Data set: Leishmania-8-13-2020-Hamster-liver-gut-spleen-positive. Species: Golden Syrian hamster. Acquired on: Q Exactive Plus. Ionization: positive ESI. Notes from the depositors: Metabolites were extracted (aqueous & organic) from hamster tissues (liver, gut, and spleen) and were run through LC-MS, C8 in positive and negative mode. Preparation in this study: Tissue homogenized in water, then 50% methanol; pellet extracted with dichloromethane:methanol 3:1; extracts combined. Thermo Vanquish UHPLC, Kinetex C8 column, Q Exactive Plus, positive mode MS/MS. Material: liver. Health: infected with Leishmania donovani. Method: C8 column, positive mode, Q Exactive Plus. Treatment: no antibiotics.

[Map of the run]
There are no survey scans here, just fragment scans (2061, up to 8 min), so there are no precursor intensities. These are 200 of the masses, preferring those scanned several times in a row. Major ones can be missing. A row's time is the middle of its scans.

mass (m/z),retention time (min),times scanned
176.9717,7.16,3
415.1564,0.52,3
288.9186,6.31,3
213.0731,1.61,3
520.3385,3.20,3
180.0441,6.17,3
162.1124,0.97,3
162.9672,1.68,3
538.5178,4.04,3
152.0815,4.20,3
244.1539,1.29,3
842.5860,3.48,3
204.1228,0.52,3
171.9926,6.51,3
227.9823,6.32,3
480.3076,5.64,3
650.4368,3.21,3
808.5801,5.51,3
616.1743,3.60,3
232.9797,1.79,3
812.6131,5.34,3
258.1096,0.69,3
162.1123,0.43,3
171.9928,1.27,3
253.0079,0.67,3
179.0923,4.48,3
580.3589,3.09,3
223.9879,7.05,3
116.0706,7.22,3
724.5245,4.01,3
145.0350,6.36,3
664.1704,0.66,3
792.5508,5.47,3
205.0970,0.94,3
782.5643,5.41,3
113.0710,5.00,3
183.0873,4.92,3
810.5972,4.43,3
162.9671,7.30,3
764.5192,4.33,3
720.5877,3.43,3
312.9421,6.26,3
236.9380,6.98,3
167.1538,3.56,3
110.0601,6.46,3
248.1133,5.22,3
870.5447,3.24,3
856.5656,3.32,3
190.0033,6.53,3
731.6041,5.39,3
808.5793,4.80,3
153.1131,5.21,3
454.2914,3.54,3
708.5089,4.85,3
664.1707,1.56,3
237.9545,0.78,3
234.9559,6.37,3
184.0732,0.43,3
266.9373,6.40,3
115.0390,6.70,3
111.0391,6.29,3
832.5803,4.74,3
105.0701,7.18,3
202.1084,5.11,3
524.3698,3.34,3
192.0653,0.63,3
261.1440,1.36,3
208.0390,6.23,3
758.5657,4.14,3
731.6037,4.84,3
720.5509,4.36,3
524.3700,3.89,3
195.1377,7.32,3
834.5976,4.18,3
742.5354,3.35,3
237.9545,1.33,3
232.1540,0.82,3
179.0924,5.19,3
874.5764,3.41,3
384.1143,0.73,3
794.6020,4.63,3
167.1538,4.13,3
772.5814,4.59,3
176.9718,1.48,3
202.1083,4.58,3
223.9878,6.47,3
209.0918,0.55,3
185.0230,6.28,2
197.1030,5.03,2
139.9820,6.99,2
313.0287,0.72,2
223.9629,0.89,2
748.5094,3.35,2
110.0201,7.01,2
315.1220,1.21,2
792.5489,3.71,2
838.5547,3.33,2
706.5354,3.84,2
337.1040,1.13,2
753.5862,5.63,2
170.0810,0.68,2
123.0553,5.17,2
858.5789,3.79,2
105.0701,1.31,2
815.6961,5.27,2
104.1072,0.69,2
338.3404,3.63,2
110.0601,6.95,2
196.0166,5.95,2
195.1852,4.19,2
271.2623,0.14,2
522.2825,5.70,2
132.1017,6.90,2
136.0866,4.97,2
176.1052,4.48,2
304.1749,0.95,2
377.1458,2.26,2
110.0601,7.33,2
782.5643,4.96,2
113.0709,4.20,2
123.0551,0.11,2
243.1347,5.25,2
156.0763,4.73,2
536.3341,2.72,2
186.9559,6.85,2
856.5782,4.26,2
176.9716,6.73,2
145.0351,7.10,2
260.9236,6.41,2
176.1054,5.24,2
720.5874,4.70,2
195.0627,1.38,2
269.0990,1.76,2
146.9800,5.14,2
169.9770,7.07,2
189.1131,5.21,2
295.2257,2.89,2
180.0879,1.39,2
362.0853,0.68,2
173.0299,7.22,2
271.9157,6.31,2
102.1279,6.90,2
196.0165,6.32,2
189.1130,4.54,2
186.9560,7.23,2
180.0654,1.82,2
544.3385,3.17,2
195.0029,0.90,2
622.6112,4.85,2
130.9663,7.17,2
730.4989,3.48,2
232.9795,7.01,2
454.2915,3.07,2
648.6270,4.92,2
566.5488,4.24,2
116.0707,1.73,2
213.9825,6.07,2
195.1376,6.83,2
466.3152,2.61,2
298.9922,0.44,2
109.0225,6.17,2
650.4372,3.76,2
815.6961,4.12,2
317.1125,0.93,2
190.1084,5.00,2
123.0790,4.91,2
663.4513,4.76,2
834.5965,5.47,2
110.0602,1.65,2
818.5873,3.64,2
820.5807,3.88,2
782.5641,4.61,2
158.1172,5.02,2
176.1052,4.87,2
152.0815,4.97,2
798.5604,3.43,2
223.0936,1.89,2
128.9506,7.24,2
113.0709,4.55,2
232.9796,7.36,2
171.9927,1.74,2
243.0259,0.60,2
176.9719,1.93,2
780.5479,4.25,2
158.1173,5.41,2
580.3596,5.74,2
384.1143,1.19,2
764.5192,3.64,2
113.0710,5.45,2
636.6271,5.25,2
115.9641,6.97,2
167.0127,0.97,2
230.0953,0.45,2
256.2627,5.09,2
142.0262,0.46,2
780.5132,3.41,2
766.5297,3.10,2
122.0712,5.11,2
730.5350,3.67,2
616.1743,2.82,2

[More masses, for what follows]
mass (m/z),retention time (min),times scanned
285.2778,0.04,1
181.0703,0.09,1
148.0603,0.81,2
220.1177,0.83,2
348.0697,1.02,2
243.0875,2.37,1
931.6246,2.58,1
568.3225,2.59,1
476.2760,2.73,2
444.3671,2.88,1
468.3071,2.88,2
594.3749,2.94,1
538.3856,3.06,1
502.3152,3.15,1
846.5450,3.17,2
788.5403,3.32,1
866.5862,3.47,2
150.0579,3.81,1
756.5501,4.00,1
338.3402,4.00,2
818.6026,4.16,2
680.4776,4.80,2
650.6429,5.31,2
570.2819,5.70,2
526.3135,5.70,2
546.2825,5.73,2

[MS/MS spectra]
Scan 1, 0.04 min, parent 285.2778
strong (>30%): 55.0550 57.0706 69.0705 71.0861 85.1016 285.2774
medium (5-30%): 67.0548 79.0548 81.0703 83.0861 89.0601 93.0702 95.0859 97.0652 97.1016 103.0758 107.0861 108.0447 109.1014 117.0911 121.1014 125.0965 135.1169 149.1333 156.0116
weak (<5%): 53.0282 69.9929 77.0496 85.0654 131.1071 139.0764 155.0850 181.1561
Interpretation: C18H36O2, [M+H]+: Methyl heptadecanoate or an isomer (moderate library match). CCCCCCCCCCCCCCCCC(=O)OC Shorthand FA 17:0 methyl ester. Chain isomers are possible.
Peak assignments:
57.0706: C4H9+
67.0548: C5H7+
69.0705: C5H9+
71.0861: C5H11+
81.0703: C6H9+
83.0861: C6H11+
95.0859: C7H11+
103.0758: C5H11O2+
285.2774: precursor

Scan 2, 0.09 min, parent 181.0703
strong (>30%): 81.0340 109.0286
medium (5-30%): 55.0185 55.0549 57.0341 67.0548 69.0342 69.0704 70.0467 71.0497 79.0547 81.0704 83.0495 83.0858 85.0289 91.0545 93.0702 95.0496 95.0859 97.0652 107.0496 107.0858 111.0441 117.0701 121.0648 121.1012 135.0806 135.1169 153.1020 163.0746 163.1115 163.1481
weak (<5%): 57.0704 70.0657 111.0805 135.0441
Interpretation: Tentatively myo-Inositol, OC1C(O)C(O)C(O)C(O)C1O or a related isomer (C6H12O6, [M+H]+). Confidence 0.64.
Peak assignments:
55.0185: C3H3O+
55.0549: C4H7+
57.0341: C3H5O+
57.0704: C4H9+
67.0548: C5H7+
69.0342: C4H5O+
69.0704: C5H9+
71.0497: C4H7O+
81.0340: C5H5O+
83.0495: C5H7O+
85.0289: C4H5O2+
109.0286: C6H5O2+

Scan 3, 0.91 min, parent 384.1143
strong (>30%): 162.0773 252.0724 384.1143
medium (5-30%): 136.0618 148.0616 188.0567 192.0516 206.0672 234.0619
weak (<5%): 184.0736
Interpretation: C14H17N5O8, seen as [M+H]+. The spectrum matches S-N6-succinyladenosine, O=C(O)CC(Nc1ncnc2c1ncn2C1OC(CO)C(O)C1O)C(=O)O (MSI level 2). Belongs to Nucleosides, nucleotides, and analogues > Purine nucleosides.
Peak assignments:
136.0618: C5H6N5+ protonated adenine
384.1143: precursor

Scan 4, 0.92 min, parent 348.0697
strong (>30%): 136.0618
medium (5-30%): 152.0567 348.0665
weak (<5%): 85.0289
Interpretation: [M+H]+ of 3'-AMP (C10H14N5O7P); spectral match. C1(O)C(OP(=O)(O)O)C(CO)OC1n1cnc2c(N)ncnc21 The spectrum does not separate it from adenosine 5'-monophosphate (Nc1ncnc2c1ncn2C1OC(COP(=O)(O)O)C(O)C1O).
Peak assignments:
85.0289: C4H5O2+
136.0618: C5H6N5+

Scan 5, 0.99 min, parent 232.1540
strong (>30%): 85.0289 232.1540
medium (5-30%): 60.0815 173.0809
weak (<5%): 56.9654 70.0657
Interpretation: C11H22NO4, seen as [M]+: CAR 4:0. Class: acylcarnitine.
Peak assignments:
60.0815: C3H10N+
85.0289: C4H5O2+
173.0809: C8H13O4+ loss of C3H9N
232.1540: precursor

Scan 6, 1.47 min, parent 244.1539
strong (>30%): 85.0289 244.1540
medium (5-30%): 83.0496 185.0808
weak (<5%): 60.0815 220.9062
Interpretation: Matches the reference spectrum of CAR 5:1: C12H22NO4, ion [M]+.
Peak assignments:
60.0815: C3H10N+
83.0496: C5H7O+
85.0289: C4H5O2+
185.0808: C9H13O4+ loss of C3H9N
244.1540: precursor

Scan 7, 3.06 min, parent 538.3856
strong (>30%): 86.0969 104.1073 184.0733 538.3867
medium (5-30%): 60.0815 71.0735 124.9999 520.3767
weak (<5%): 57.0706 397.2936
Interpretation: [M+H]+ of LPC 19:0, C27H56NO7P (rule-based lipid annotation).
Peak assignments:
60.0815: C3H10N+
86.0969: C5H12N+
104.1073: C5H14NO+
124.9999: C2H6O4P+
184.0733: C5H15NO4P+
520.3767: C27H55NO6P+ loss of H2O
538.3867: precursor

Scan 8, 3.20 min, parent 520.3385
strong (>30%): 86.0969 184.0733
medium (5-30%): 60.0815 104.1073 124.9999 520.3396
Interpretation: Lipid: LPC 18:2 (C26H50NO7P, [M+H]+).
Peak assignments:
60.0815: C3H10N+
86.0969: C5H12N+
104.1073: C5H14NO+
124.9999: C2H6O4P+
184.0733: C5H15NO4P+
520.3396: precursor

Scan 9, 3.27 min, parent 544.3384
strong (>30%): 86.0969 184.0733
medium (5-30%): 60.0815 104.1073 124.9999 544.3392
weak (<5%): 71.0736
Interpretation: [M+H]+ of LPC 20:4, C28H50NO7P (rule-based lipid annotation). The chain is known only by its carbons and double bonds.
Peak assignments:
60.0815: C3H10N+
86.0969: C5H12N+
104.1073: C5H14NO+
124.9999: C2H6O4P+
184.0733: C5H15NO4P+
544.3392: precursor

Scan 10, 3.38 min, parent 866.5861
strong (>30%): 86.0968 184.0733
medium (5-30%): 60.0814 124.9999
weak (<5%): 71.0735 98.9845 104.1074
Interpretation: Tentatively the lipid PC 40:6;O2 (C48H84NO10P, [M+H]+). Confidence 0.70.
Peak assignments:
60.0814: C3H10N+
86.0968: C5H12N+
124.9999: C2H6O4P+
184.0733: C5H15NO4P+

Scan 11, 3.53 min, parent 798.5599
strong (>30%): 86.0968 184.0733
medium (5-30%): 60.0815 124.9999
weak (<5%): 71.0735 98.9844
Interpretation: [M+H]+ of PC 36:4;O, C44H80NO9P. Confidence 0.95.
Peak assignments:
60.0815: C3H10N+
86.0968: C5H12N+
124.9999: C2H6O4P+
184.0733: C5H15NO4P+

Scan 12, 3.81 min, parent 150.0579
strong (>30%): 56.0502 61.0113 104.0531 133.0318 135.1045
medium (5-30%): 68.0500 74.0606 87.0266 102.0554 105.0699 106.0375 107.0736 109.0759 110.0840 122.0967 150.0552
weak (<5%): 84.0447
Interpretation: [M+H]+, C5H11NO2S, CSCCC(N)C(=O)O, Methionine [level 2]. Compound class: Organic acids and derivatives / Carboxylic acids and derivatives.
Peak assignments:
56.0502: C3H6N+ loss of C2H6O2S
61.0113: C2H5S+ loss of C3H7NO2
74.0606: C3H8NO+ loss of C2H4OS
84.0447: C4H6NO+
87.0266: C4H7S+ loss of CH5NO2
102.0554: C4H8NO2+ loss of CH4S
104.0531: C4H10NS+ loss of CH2O2
133.0318: C5H9O2S+ loss of NH3

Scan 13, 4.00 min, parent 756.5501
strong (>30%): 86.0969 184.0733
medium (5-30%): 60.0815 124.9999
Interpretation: Lipid: PC 34:3 (C42H78NO8P, [M+H]+).
Peak assignments:
60.0815: C3H10N+
86.0969: C5H12N+
124.9999: C2H6O4P+
184.0733: C5H15NO4P+

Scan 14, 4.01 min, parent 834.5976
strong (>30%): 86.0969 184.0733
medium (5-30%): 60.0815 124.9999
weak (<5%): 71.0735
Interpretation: Level 3: PC 40:6 | C48H84NO8P | [M+H]+.
Peak assignments:
60.0815: C3H10N+
86.0969: C5H12N+
124.9999: C2H6O4P+
184.0733: C5H15NO4P+

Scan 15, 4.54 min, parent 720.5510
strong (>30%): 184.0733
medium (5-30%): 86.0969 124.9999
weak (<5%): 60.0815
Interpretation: PC 31:0, C39H78NO8P, [M+H]+; phosphatidylcholine by its class-specific fragments.
Peak assignments:
60.0815: C3H10N+
86.0969: C5H12N+
124.9999: C2H6O4P+
184.0733: C5H15NO4P+

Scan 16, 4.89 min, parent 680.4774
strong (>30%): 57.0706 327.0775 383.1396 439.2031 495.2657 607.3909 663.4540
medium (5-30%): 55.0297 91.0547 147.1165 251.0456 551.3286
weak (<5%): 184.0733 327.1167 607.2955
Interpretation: Likely Tris(2,4-di-tert-butylphenyl)phosphate, CC(C)(C)c1ccc(OP(=O)(Oc2ccc(C(C)(C)C)cc2C(C)(C)C)Oc2ccc(C(C)(C)C)cc2C(C)(C)C)c(C(C)(C)C)c1 (C42H63O4P, [M+NH4]+). Confidence 0.71. Class: Organic phosphoric acids and derivatives.
Peak assignments:
57.0706: C4H9+ (*C(C)(C)C)
91.0547: C7H7+
147.1165: C11H15+
327.0775: C18H16O4P+
383.1396: C22H24O4P+
439.2031: C26H32O4P+
495.2657: C30H40O4P+
551.3286: C34H48O4P+
607.3909: C38H56O4P+ loss of C4H11N
663.4540: C42H64O4P+ loss of NH3
Chance of each structure for C42H63O4P [M+NH4]+:
71% Tris(2,4-di-tert-butylphenyl)phosphate, CC(C)(C)c1ccc(OP(=O)(Oc2ccc(C(C)(C)C)cc2C(C)(C)C)Oc2ccc(C(C)(C)C)cc2C(C)(C)C)c(C(C)(C)C)c1
29% something else

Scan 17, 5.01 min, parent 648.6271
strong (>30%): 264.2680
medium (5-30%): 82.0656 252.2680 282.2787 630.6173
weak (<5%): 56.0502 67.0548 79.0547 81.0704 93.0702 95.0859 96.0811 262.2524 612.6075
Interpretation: [M+H]+ of Cer 18:1;O2/24:1, C42H81NO3 (rule-based lipid annotation).
Peak assignments:
67.0548: C5H7+
79.0547: C6H7+
82.0656: C5H8N+
252.2680: C17H34N+
264.2680: C18H34N+
282.2787: C18H36NO+
630.6173: C42H80NO2+ loss of H2O

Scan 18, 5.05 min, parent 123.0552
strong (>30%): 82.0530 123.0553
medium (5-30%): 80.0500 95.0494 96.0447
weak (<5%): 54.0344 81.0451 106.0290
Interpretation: [M+H]+ of C6H6N2O: Nicotinamide, NC(=O)c1cccnc1. Confidence 0.90. Class: Pyridines and derivatives.
Peak assignments:
80.0500: C5H6N+ loss of HNCO
81.0451: C4H5N2+ loss of C2H2O
96.0447: C5H6NO+ loss of HCN
106.0290: C6H4NO+ loss of NH3
123.0553: precursor
Chance of each structure for C6H6N2O [M+H]+:
90% Nicotinamide, NC(=O)c1cccnc1
10% something else

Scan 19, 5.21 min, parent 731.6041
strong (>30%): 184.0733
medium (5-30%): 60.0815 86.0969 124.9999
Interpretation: Fragments are those of a sphingomyelin. Mass fits SM 36:1;O2, C41H83N2O6P, as [M+H]+. Sum composition; the individual chains are not resolved.
Peak assignments:
60.0815: C3H10N+
86.0969: C5H12N+
124.9999: C2H6O4P+
184.0733: C5H15NO4P+

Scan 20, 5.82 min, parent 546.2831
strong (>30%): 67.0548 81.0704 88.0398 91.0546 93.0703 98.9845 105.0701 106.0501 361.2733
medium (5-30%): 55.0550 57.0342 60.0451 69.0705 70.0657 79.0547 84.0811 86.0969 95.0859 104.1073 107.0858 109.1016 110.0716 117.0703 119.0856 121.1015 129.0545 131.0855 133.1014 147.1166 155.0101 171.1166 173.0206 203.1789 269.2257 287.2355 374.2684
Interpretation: [M+H]+ of LPS 20:4, C26H44NO9P. Confidence 0.90.
Peak assignments:
55.0550: C4H7+
57.0342: C3H5O+
60.0451: C2H6NO+
67.0548: C5H7+
69.0705: C5H9+
70.0657: C4H8N+
79.0547: C6H7+
81.0704: C6H9+
84.0811: C5H10N+
86.0969: C5H12N+
88.0398: C3H6NO2+
91.0546: C7H7+
93.0703: C7H9+
95.0859: C7H11+
98.9845: H4O4P+
104.1073: C5H14NO+
105.0701: C8H9+
106.0501: C3H8NO3+
107.0858: C8H11+
109.1016: C8H13+
117.0703: C9H9+
119.0856: C9H11+
121.1015: C9H13+
129.0545: C6H9O3+
131.0855: C10H11+
133.1014: C10H13+
147.1166: C11H15+
155.0101: C3H8O5P+
171.1166: C13H15+
173.0206: C3H10O6P+
203.1789: C15H23+
269.2257: C20H29+
361.2733: C23H37O3+
374.2684: C23H36NO3+

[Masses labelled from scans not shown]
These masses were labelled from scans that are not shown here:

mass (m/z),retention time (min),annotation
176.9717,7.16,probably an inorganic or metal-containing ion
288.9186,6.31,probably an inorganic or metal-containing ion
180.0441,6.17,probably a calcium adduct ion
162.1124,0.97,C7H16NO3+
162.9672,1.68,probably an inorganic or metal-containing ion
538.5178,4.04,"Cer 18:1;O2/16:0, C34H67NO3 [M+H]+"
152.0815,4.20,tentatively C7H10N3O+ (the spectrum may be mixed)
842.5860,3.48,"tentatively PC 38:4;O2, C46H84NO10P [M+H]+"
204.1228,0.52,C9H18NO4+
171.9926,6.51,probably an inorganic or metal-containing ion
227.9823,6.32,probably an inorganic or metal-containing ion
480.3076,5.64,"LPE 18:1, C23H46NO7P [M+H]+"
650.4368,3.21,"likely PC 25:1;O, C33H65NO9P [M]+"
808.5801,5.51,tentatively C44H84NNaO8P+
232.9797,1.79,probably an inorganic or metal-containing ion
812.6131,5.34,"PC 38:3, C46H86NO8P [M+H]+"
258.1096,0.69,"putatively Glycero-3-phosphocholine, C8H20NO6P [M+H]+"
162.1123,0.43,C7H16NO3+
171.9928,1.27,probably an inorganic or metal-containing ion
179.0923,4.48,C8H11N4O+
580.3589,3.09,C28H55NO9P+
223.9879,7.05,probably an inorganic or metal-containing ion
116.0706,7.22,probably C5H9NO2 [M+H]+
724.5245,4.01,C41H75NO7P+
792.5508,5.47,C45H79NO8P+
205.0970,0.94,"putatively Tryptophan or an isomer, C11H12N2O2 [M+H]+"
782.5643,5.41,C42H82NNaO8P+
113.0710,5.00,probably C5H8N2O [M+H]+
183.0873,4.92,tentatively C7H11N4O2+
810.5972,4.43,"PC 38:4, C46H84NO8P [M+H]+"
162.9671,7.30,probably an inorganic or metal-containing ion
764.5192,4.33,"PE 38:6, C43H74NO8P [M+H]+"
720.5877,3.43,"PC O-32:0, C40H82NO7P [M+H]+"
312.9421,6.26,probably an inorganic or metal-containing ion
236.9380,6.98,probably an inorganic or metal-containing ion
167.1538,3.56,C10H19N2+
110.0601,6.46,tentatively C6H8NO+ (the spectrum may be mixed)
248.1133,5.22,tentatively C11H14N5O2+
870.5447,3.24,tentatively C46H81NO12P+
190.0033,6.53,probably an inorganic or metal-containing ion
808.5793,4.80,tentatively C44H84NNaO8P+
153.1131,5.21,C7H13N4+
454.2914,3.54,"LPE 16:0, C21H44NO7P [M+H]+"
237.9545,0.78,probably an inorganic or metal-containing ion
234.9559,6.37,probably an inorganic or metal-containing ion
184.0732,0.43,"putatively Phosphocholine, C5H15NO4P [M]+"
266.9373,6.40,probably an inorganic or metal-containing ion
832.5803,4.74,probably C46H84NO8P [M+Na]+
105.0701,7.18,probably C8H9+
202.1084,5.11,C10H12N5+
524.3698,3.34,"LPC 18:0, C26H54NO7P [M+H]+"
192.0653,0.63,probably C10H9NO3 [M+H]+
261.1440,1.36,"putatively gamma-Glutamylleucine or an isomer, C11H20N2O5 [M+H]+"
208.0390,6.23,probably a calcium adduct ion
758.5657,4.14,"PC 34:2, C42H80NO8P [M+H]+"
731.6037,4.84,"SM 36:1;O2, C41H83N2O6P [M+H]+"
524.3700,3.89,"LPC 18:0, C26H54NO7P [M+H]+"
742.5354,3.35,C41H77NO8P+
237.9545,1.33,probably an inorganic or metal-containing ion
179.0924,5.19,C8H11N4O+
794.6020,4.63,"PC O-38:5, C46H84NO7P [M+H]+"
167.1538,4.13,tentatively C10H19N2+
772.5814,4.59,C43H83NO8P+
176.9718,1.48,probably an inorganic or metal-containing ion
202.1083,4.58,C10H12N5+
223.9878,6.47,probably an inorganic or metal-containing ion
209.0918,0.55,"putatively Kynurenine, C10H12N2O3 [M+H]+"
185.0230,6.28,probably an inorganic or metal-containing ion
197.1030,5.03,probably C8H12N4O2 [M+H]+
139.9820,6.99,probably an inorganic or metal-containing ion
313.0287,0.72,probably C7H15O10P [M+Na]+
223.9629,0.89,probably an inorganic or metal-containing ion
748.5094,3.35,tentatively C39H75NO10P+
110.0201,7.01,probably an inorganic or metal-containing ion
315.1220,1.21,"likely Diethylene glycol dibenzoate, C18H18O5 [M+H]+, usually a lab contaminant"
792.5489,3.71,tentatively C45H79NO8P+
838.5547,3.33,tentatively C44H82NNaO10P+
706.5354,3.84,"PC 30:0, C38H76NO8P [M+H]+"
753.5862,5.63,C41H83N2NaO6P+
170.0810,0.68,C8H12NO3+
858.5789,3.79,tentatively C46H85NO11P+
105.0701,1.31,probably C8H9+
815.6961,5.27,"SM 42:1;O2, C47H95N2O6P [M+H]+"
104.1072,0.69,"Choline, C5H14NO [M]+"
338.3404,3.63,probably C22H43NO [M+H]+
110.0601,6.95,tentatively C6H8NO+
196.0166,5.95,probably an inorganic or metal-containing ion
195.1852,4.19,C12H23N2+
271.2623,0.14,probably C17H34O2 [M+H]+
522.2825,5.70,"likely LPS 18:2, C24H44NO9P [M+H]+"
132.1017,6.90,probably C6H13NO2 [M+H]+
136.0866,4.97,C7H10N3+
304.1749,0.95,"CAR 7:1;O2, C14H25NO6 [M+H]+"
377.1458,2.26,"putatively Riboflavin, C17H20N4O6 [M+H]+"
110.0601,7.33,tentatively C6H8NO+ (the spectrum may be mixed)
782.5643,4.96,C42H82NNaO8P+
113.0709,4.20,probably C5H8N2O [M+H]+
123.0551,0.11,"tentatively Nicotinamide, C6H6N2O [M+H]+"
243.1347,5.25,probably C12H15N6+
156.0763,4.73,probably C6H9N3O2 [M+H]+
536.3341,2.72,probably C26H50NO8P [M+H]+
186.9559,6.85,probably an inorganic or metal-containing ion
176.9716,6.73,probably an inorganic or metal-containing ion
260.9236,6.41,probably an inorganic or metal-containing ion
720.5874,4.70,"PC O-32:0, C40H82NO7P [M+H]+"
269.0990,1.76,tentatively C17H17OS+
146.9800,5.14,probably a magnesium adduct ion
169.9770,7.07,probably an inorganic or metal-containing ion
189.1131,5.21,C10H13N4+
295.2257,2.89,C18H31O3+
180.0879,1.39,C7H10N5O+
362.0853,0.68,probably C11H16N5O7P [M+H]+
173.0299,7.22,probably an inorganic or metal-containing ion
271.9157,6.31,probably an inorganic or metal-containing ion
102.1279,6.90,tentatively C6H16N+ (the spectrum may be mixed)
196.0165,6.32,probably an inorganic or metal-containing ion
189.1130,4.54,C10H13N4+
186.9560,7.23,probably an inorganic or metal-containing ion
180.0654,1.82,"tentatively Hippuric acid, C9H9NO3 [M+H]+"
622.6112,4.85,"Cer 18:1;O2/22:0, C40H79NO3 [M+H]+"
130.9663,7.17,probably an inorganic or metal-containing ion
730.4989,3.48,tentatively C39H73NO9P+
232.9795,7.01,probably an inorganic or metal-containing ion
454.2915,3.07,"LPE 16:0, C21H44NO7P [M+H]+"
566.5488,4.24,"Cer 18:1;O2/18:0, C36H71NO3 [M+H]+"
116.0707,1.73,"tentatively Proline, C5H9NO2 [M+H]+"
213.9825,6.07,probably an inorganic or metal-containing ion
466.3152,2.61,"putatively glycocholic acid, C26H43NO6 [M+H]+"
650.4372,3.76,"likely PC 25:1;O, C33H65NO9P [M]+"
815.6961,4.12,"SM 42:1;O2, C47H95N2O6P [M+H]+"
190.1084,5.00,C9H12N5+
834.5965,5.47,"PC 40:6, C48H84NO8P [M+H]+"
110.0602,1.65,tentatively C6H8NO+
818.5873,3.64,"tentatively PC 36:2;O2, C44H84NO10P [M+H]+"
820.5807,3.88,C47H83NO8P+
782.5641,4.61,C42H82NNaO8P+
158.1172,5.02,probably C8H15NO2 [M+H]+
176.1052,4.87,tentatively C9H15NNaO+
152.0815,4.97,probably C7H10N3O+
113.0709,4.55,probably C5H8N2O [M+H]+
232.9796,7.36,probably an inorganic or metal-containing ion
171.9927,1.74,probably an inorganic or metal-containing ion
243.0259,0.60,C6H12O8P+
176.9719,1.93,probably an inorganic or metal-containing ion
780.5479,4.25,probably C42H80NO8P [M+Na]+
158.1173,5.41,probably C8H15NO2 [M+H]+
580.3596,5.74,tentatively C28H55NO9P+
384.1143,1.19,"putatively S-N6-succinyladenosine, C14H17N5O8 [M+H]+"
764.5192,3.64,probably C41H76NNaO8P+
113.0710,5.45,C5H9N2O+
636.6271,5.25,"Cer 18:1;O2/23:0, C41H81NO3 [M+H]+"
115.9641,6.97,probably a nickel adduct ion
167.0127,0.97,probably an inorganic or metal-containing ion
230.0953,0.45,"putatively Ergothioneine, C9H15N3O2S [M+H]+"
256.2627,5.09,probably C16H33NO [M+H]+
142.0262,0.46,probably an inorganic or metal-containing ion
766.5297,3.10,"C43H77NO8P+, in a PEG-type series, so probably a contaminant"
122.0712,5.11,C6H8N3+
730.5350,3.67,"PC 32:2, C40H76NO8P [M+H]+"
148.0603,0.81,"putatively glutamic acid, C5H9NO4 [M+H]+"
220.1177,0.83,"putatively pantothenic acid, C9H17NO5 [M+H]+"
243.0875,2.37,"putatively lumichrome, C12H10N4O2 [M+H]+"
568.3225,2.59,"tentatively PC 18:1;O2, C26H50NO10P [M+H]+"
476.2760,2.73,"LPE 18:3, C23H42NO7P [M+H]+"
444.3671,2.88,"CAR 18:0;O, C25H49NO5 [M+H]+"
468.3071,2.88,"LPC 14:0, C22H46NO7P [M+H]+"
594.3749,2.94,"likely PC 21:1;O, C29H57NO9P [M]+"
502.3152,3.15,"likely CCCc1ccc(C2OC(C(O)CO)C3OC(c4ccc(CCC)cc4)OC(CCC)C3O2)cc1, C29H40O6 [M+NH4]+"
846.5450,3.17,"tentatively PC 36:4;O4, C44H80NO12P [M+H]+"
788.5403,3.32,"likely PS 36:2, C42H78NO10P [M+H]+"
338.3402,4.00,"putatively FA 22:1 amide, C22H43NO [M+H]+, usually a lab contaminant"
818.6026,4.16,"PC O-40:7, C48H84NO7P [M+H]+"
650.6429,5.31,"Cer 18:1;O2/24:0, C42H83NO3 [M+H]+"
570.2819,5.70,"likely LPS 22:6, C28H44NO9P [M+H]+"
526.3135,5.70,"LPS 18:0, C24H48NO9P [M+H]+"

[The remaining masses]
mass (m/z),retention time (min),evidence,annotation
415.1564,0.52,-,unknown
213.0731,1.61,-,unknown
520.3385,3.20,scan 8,"LPC 18:2, C26H50NO7P [M+H]+"
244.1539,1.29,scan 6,"putatively CAR 5:1, C12H22NO4 [M]+"
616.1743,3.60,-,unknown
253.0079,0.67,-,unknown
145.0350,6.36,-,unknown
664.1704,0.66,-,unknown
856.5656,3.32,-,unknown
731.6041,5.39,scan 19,"SM 36:1;O2, C41H83N2O6P [M+H]+"
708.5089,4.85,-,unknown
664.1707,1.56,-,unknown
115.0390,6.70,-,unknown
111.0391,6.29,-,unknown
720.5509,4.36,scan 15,"PC 31:0, C39H78NO8P [M+H]+"
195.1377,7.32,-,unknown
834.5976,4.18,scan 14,"PC 40:6, C48H84NO8P [M+H]+"
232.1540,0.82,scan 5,"putatively CAR 4:0, C11H22NO4 [M]+"
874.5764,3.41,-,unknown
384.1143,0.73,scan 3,"putatively S-N6-succinyladenosine, C14H17N5O8 [M+H]+"
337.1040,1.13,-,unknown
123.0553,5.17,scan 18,"Nicotinamide, C6H6N2O [M+H]+"
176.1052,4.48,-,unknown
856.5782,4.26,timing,probably [M+Na]+ of the molecule that gives 834.5976 (PC 40:6)
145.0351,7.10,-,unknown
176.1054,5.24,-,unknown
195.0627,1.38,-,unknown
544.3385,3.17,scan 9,"LPC 20:4, C28H50NO7P [M+H]+"
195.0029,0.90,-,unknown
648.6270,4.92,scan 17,"Cer 18:1;O2/24:1, C42H81NO3 [M+H]+"
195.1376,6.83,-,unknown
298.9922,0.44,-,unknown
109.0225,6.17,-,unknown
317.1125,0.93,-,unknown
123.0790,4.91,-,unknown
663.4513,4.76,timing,"probably [M+H]+ of the molecule that gives 680.4776 (likely Tris(2,4-di-tert-butylphenyl)phosphate), usually a lab contaminant"
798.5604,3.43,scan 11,"PC 36:4;O, C44H80NO9P [M+H]+"
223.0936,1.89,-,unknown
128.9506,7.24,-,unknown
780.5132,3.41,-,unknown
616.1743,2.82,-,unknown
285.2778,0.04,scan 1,"tentatively Methyl heptadecanoate or an isomer, C18H36O2 [M+H]+, often an added standard"
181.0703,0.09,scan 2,"tentatively myo-Inositol or an isomer, C6H12O6 [M+H]+"
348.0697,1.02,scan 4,"putatively 3'-AMP or an isomer, C10H14N5O7P [M+H]+"
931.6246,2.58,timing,probably [2M+H]+ of the molecule that gives 466.3152 (putatively glycocholic acid)
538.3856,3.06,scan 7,"LPC 19:0, C27H56NO7P [M+H]+"
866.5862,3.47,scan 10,"tentatively PC 40:6;O2, C48H84NO10P [M+H]+"
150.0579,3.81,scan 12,"putatively Methionine, C5H11NO2S [M+H]+"
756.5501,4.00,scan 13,"PC 34:3, C42H78NO8P [M+H]+"
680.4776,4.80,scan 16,"likely Tris(2,4-di-tert-butylphenyl)phosphate, C42H63O4P [M+NH4]+, usually a lab contaminant"
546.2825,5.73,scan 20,"LPS 20:4, C26H44NO9P [M+H]+"

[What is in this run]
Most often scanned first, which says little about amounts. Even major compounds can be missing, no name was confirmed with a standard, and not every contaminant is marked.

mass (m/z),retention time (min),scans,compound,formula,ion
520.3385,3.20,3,LPC 18:2,C26H50NO7P,[M+H]+
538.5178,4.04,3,Cer 18:1;O2/16:0,C34H67NO3,[M+H]+
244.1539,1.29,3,putatively CAR 5:1,C12H22NO4,[M]+
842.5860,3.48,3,tentatively PC 38:4;O2,C46H84NO10P,[M+H]+
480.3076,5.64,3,LPE 18:1,C23H46NO7P,[M+H]+
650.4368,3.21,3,likely PC 25:1;O,C33H65NO9P,[M]+
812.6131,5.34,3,PC 38:3,C46H86NO8P,[M+H]+
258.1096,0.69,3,putatively Glycero-3-phosphocholine,C8H20NO6P,[M+H]+
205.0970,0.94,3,putatively Tryptophan or an isomer,C11H12N2O2,[M+H]+
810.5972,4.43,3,PC 38:4,C46H84NO8P,[M+H]+
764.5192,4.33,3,PE 38:6,C43H74NO8P,[M+H]+
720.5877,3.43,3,PC O-32:0,C40H82NO7P,[M+H]+
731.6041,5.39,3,SM 36:1;O2,C41H83N2O6P,[M+H]+
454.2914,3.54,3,LPE 16:0,C21H44NO7P,[M+H]+
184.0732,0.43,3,putatively Phosphocholine,C5H15NO4P,[M]+
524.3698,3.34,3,LPC 18:0,C26H54NO7P,[M+H]+
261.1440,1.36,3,putatively gamma-Glutamylleucine or an isomer,C11H20N2O5,[M+H]+
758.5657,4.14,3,PC 34:2,C42H80NO8P,[M+H]+
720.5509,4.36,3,PC 31:0,C39H78NO8P,[M+H]+
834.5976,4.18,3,PC 40:6,C48H84NO8P,[M+H]+
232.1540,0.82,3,putatively CAR 4:0,C11H22NO4,[M]+
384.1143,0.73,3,putatively S-N6-succinyladenosine,C14H17N5O8,[M+H]+
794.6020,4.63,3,PC O-38:5,C46H84NO7P,[M+H]+
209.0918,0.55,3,putatively Kynurenine,C10H12N2O3,[M+H]+
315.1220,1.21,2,"likely Diethylene glycol dibenzoate, usually a lab contaminant",C18H18O5,[M+H]+
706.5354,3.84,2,PC 30:0,C38H76NO8P,[M+H]+
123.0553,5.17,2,Nicotinamide,C6H6N2O,[M+H]+
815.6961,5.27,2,SM 42:1;O2,C47H95N2O6P,[M+H]+
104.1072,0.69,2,Choline,C5H14NO,[M]+
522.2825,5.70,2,likely LPS 18:2,C24H44NO9P,[M+H]+
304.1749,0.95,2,CAR 7:1;O2,C14H25NO6,[M+H]+
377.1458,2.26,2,putatively Riboflavin,C17H20N4O6,[M+H]+
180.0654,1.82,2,tentatively Hippuric acid,C9H9NO3,[M+H]+
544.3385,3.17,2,LPC 20:4,C28H50NO7P,[M+H]+
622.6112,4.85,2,Cer 18:1;O2/22:0,C40H79NO3,[M+H]+
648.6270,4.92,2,Cer 18:1;O2/24:1,C42H81NO3,[M+H]+
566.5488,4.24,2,Cer 18:1;O2/18:0,C36H71NO3,[M+H]+
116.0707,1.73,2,tentatively Proline,C5H9NO2,[M+H]+
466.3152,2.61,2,putatively glycocholic acid,C26H43NO6,[M+H]+
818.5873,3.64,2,tentatively PC 36:2;O2,C44H84NO10P,[M+H]+
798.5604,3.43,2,PC 36:4;O,C44H80NO9P,[M+H]+
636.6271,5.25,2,Cer 18:1;O2/23:0,C41H81NO3,[M+H]+
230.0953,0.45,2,putatively Ergothioneine,C9H15N3O2S,[M+H]+
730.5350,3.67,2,PC 32:2,C40H76NO8P,[M+H]+
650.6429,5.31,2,Cer 18:1;O2/24:0,C42H83NO3,[M+H]+
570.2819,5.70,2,likely LPS 22:6,C28H44NO9P,[M+H]+
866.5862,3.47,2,tentatively PC 40:6;O2,C48H84NO10P,[M+H]+
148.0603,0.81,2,putatively glutamic acid,C5H9NO4,[M+H]+
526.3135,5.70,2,LPS 18:0,C24H48NO9P,[M+H]+
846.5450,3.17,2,tentatively PC 36:4;O4,C44H80NO12P,[M+H]+
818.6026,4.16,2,PC O-40:7,C48H84NO7P,[M+H]+
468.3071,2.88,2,LPC 14:0,C22H46NO7P,[M+H]+
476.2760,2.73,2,LPE 18:3,C23H42NO7P,[M+H]+
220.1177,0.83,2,putatively pantothenic acid,C9H17NO5,[M+H]+
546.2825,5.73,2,LPS 20:4,C26H44NO9P,[M+H]+
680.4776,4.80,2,"likely Tris(2,4-di-tert-butylphenyl)phosphate, usually a lab contaminant",C42H63O4P,[M+NH4]+
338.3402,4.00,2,"putatively FA 22:1 amide, usually a lab contaminant",C22H43NO,[M+H]+
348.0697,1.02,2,putatively 3'-AMP or an isomer,C10H14N5O7P,[M+H]+
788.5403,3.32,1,likely PS 36:2,C42H78NO10P,[M+H]+
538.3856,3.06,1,LPC 19:0,C27H56NO7P,[M+H]+
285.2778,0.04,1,"tentatively Methyl heptadecanoate or an isomer, often an added standard",C18H36O2,[M+H]+
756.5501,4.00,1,PC 34:3,C42H78NO8P,[M+H]+
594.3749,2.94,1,likely PC 21:1;O,C29H57NO9P,[M]+
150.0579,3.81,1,putatively Methionine,C5H11NO2S,[M+H]+
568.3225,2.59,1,tentatively PC 18:1;O2,C26H50NO10P,[M+H]+
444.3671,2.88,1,CAR 18:0;O,C25H49NO5,[M+H]+
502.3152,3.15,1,likely CCCc1ccc(C2OC(C(O)CO)C3OC(c4ccc(CCC)cc4)OC(CCC)C3O2)cc1,C29H40O6,[M+NH4]+
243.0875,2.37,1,putatively lumichrome,C12H10N4O2,[M+H]+
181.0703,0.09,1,tentatively myo-Inositol or an isomer,C6H12O6,[M+H]+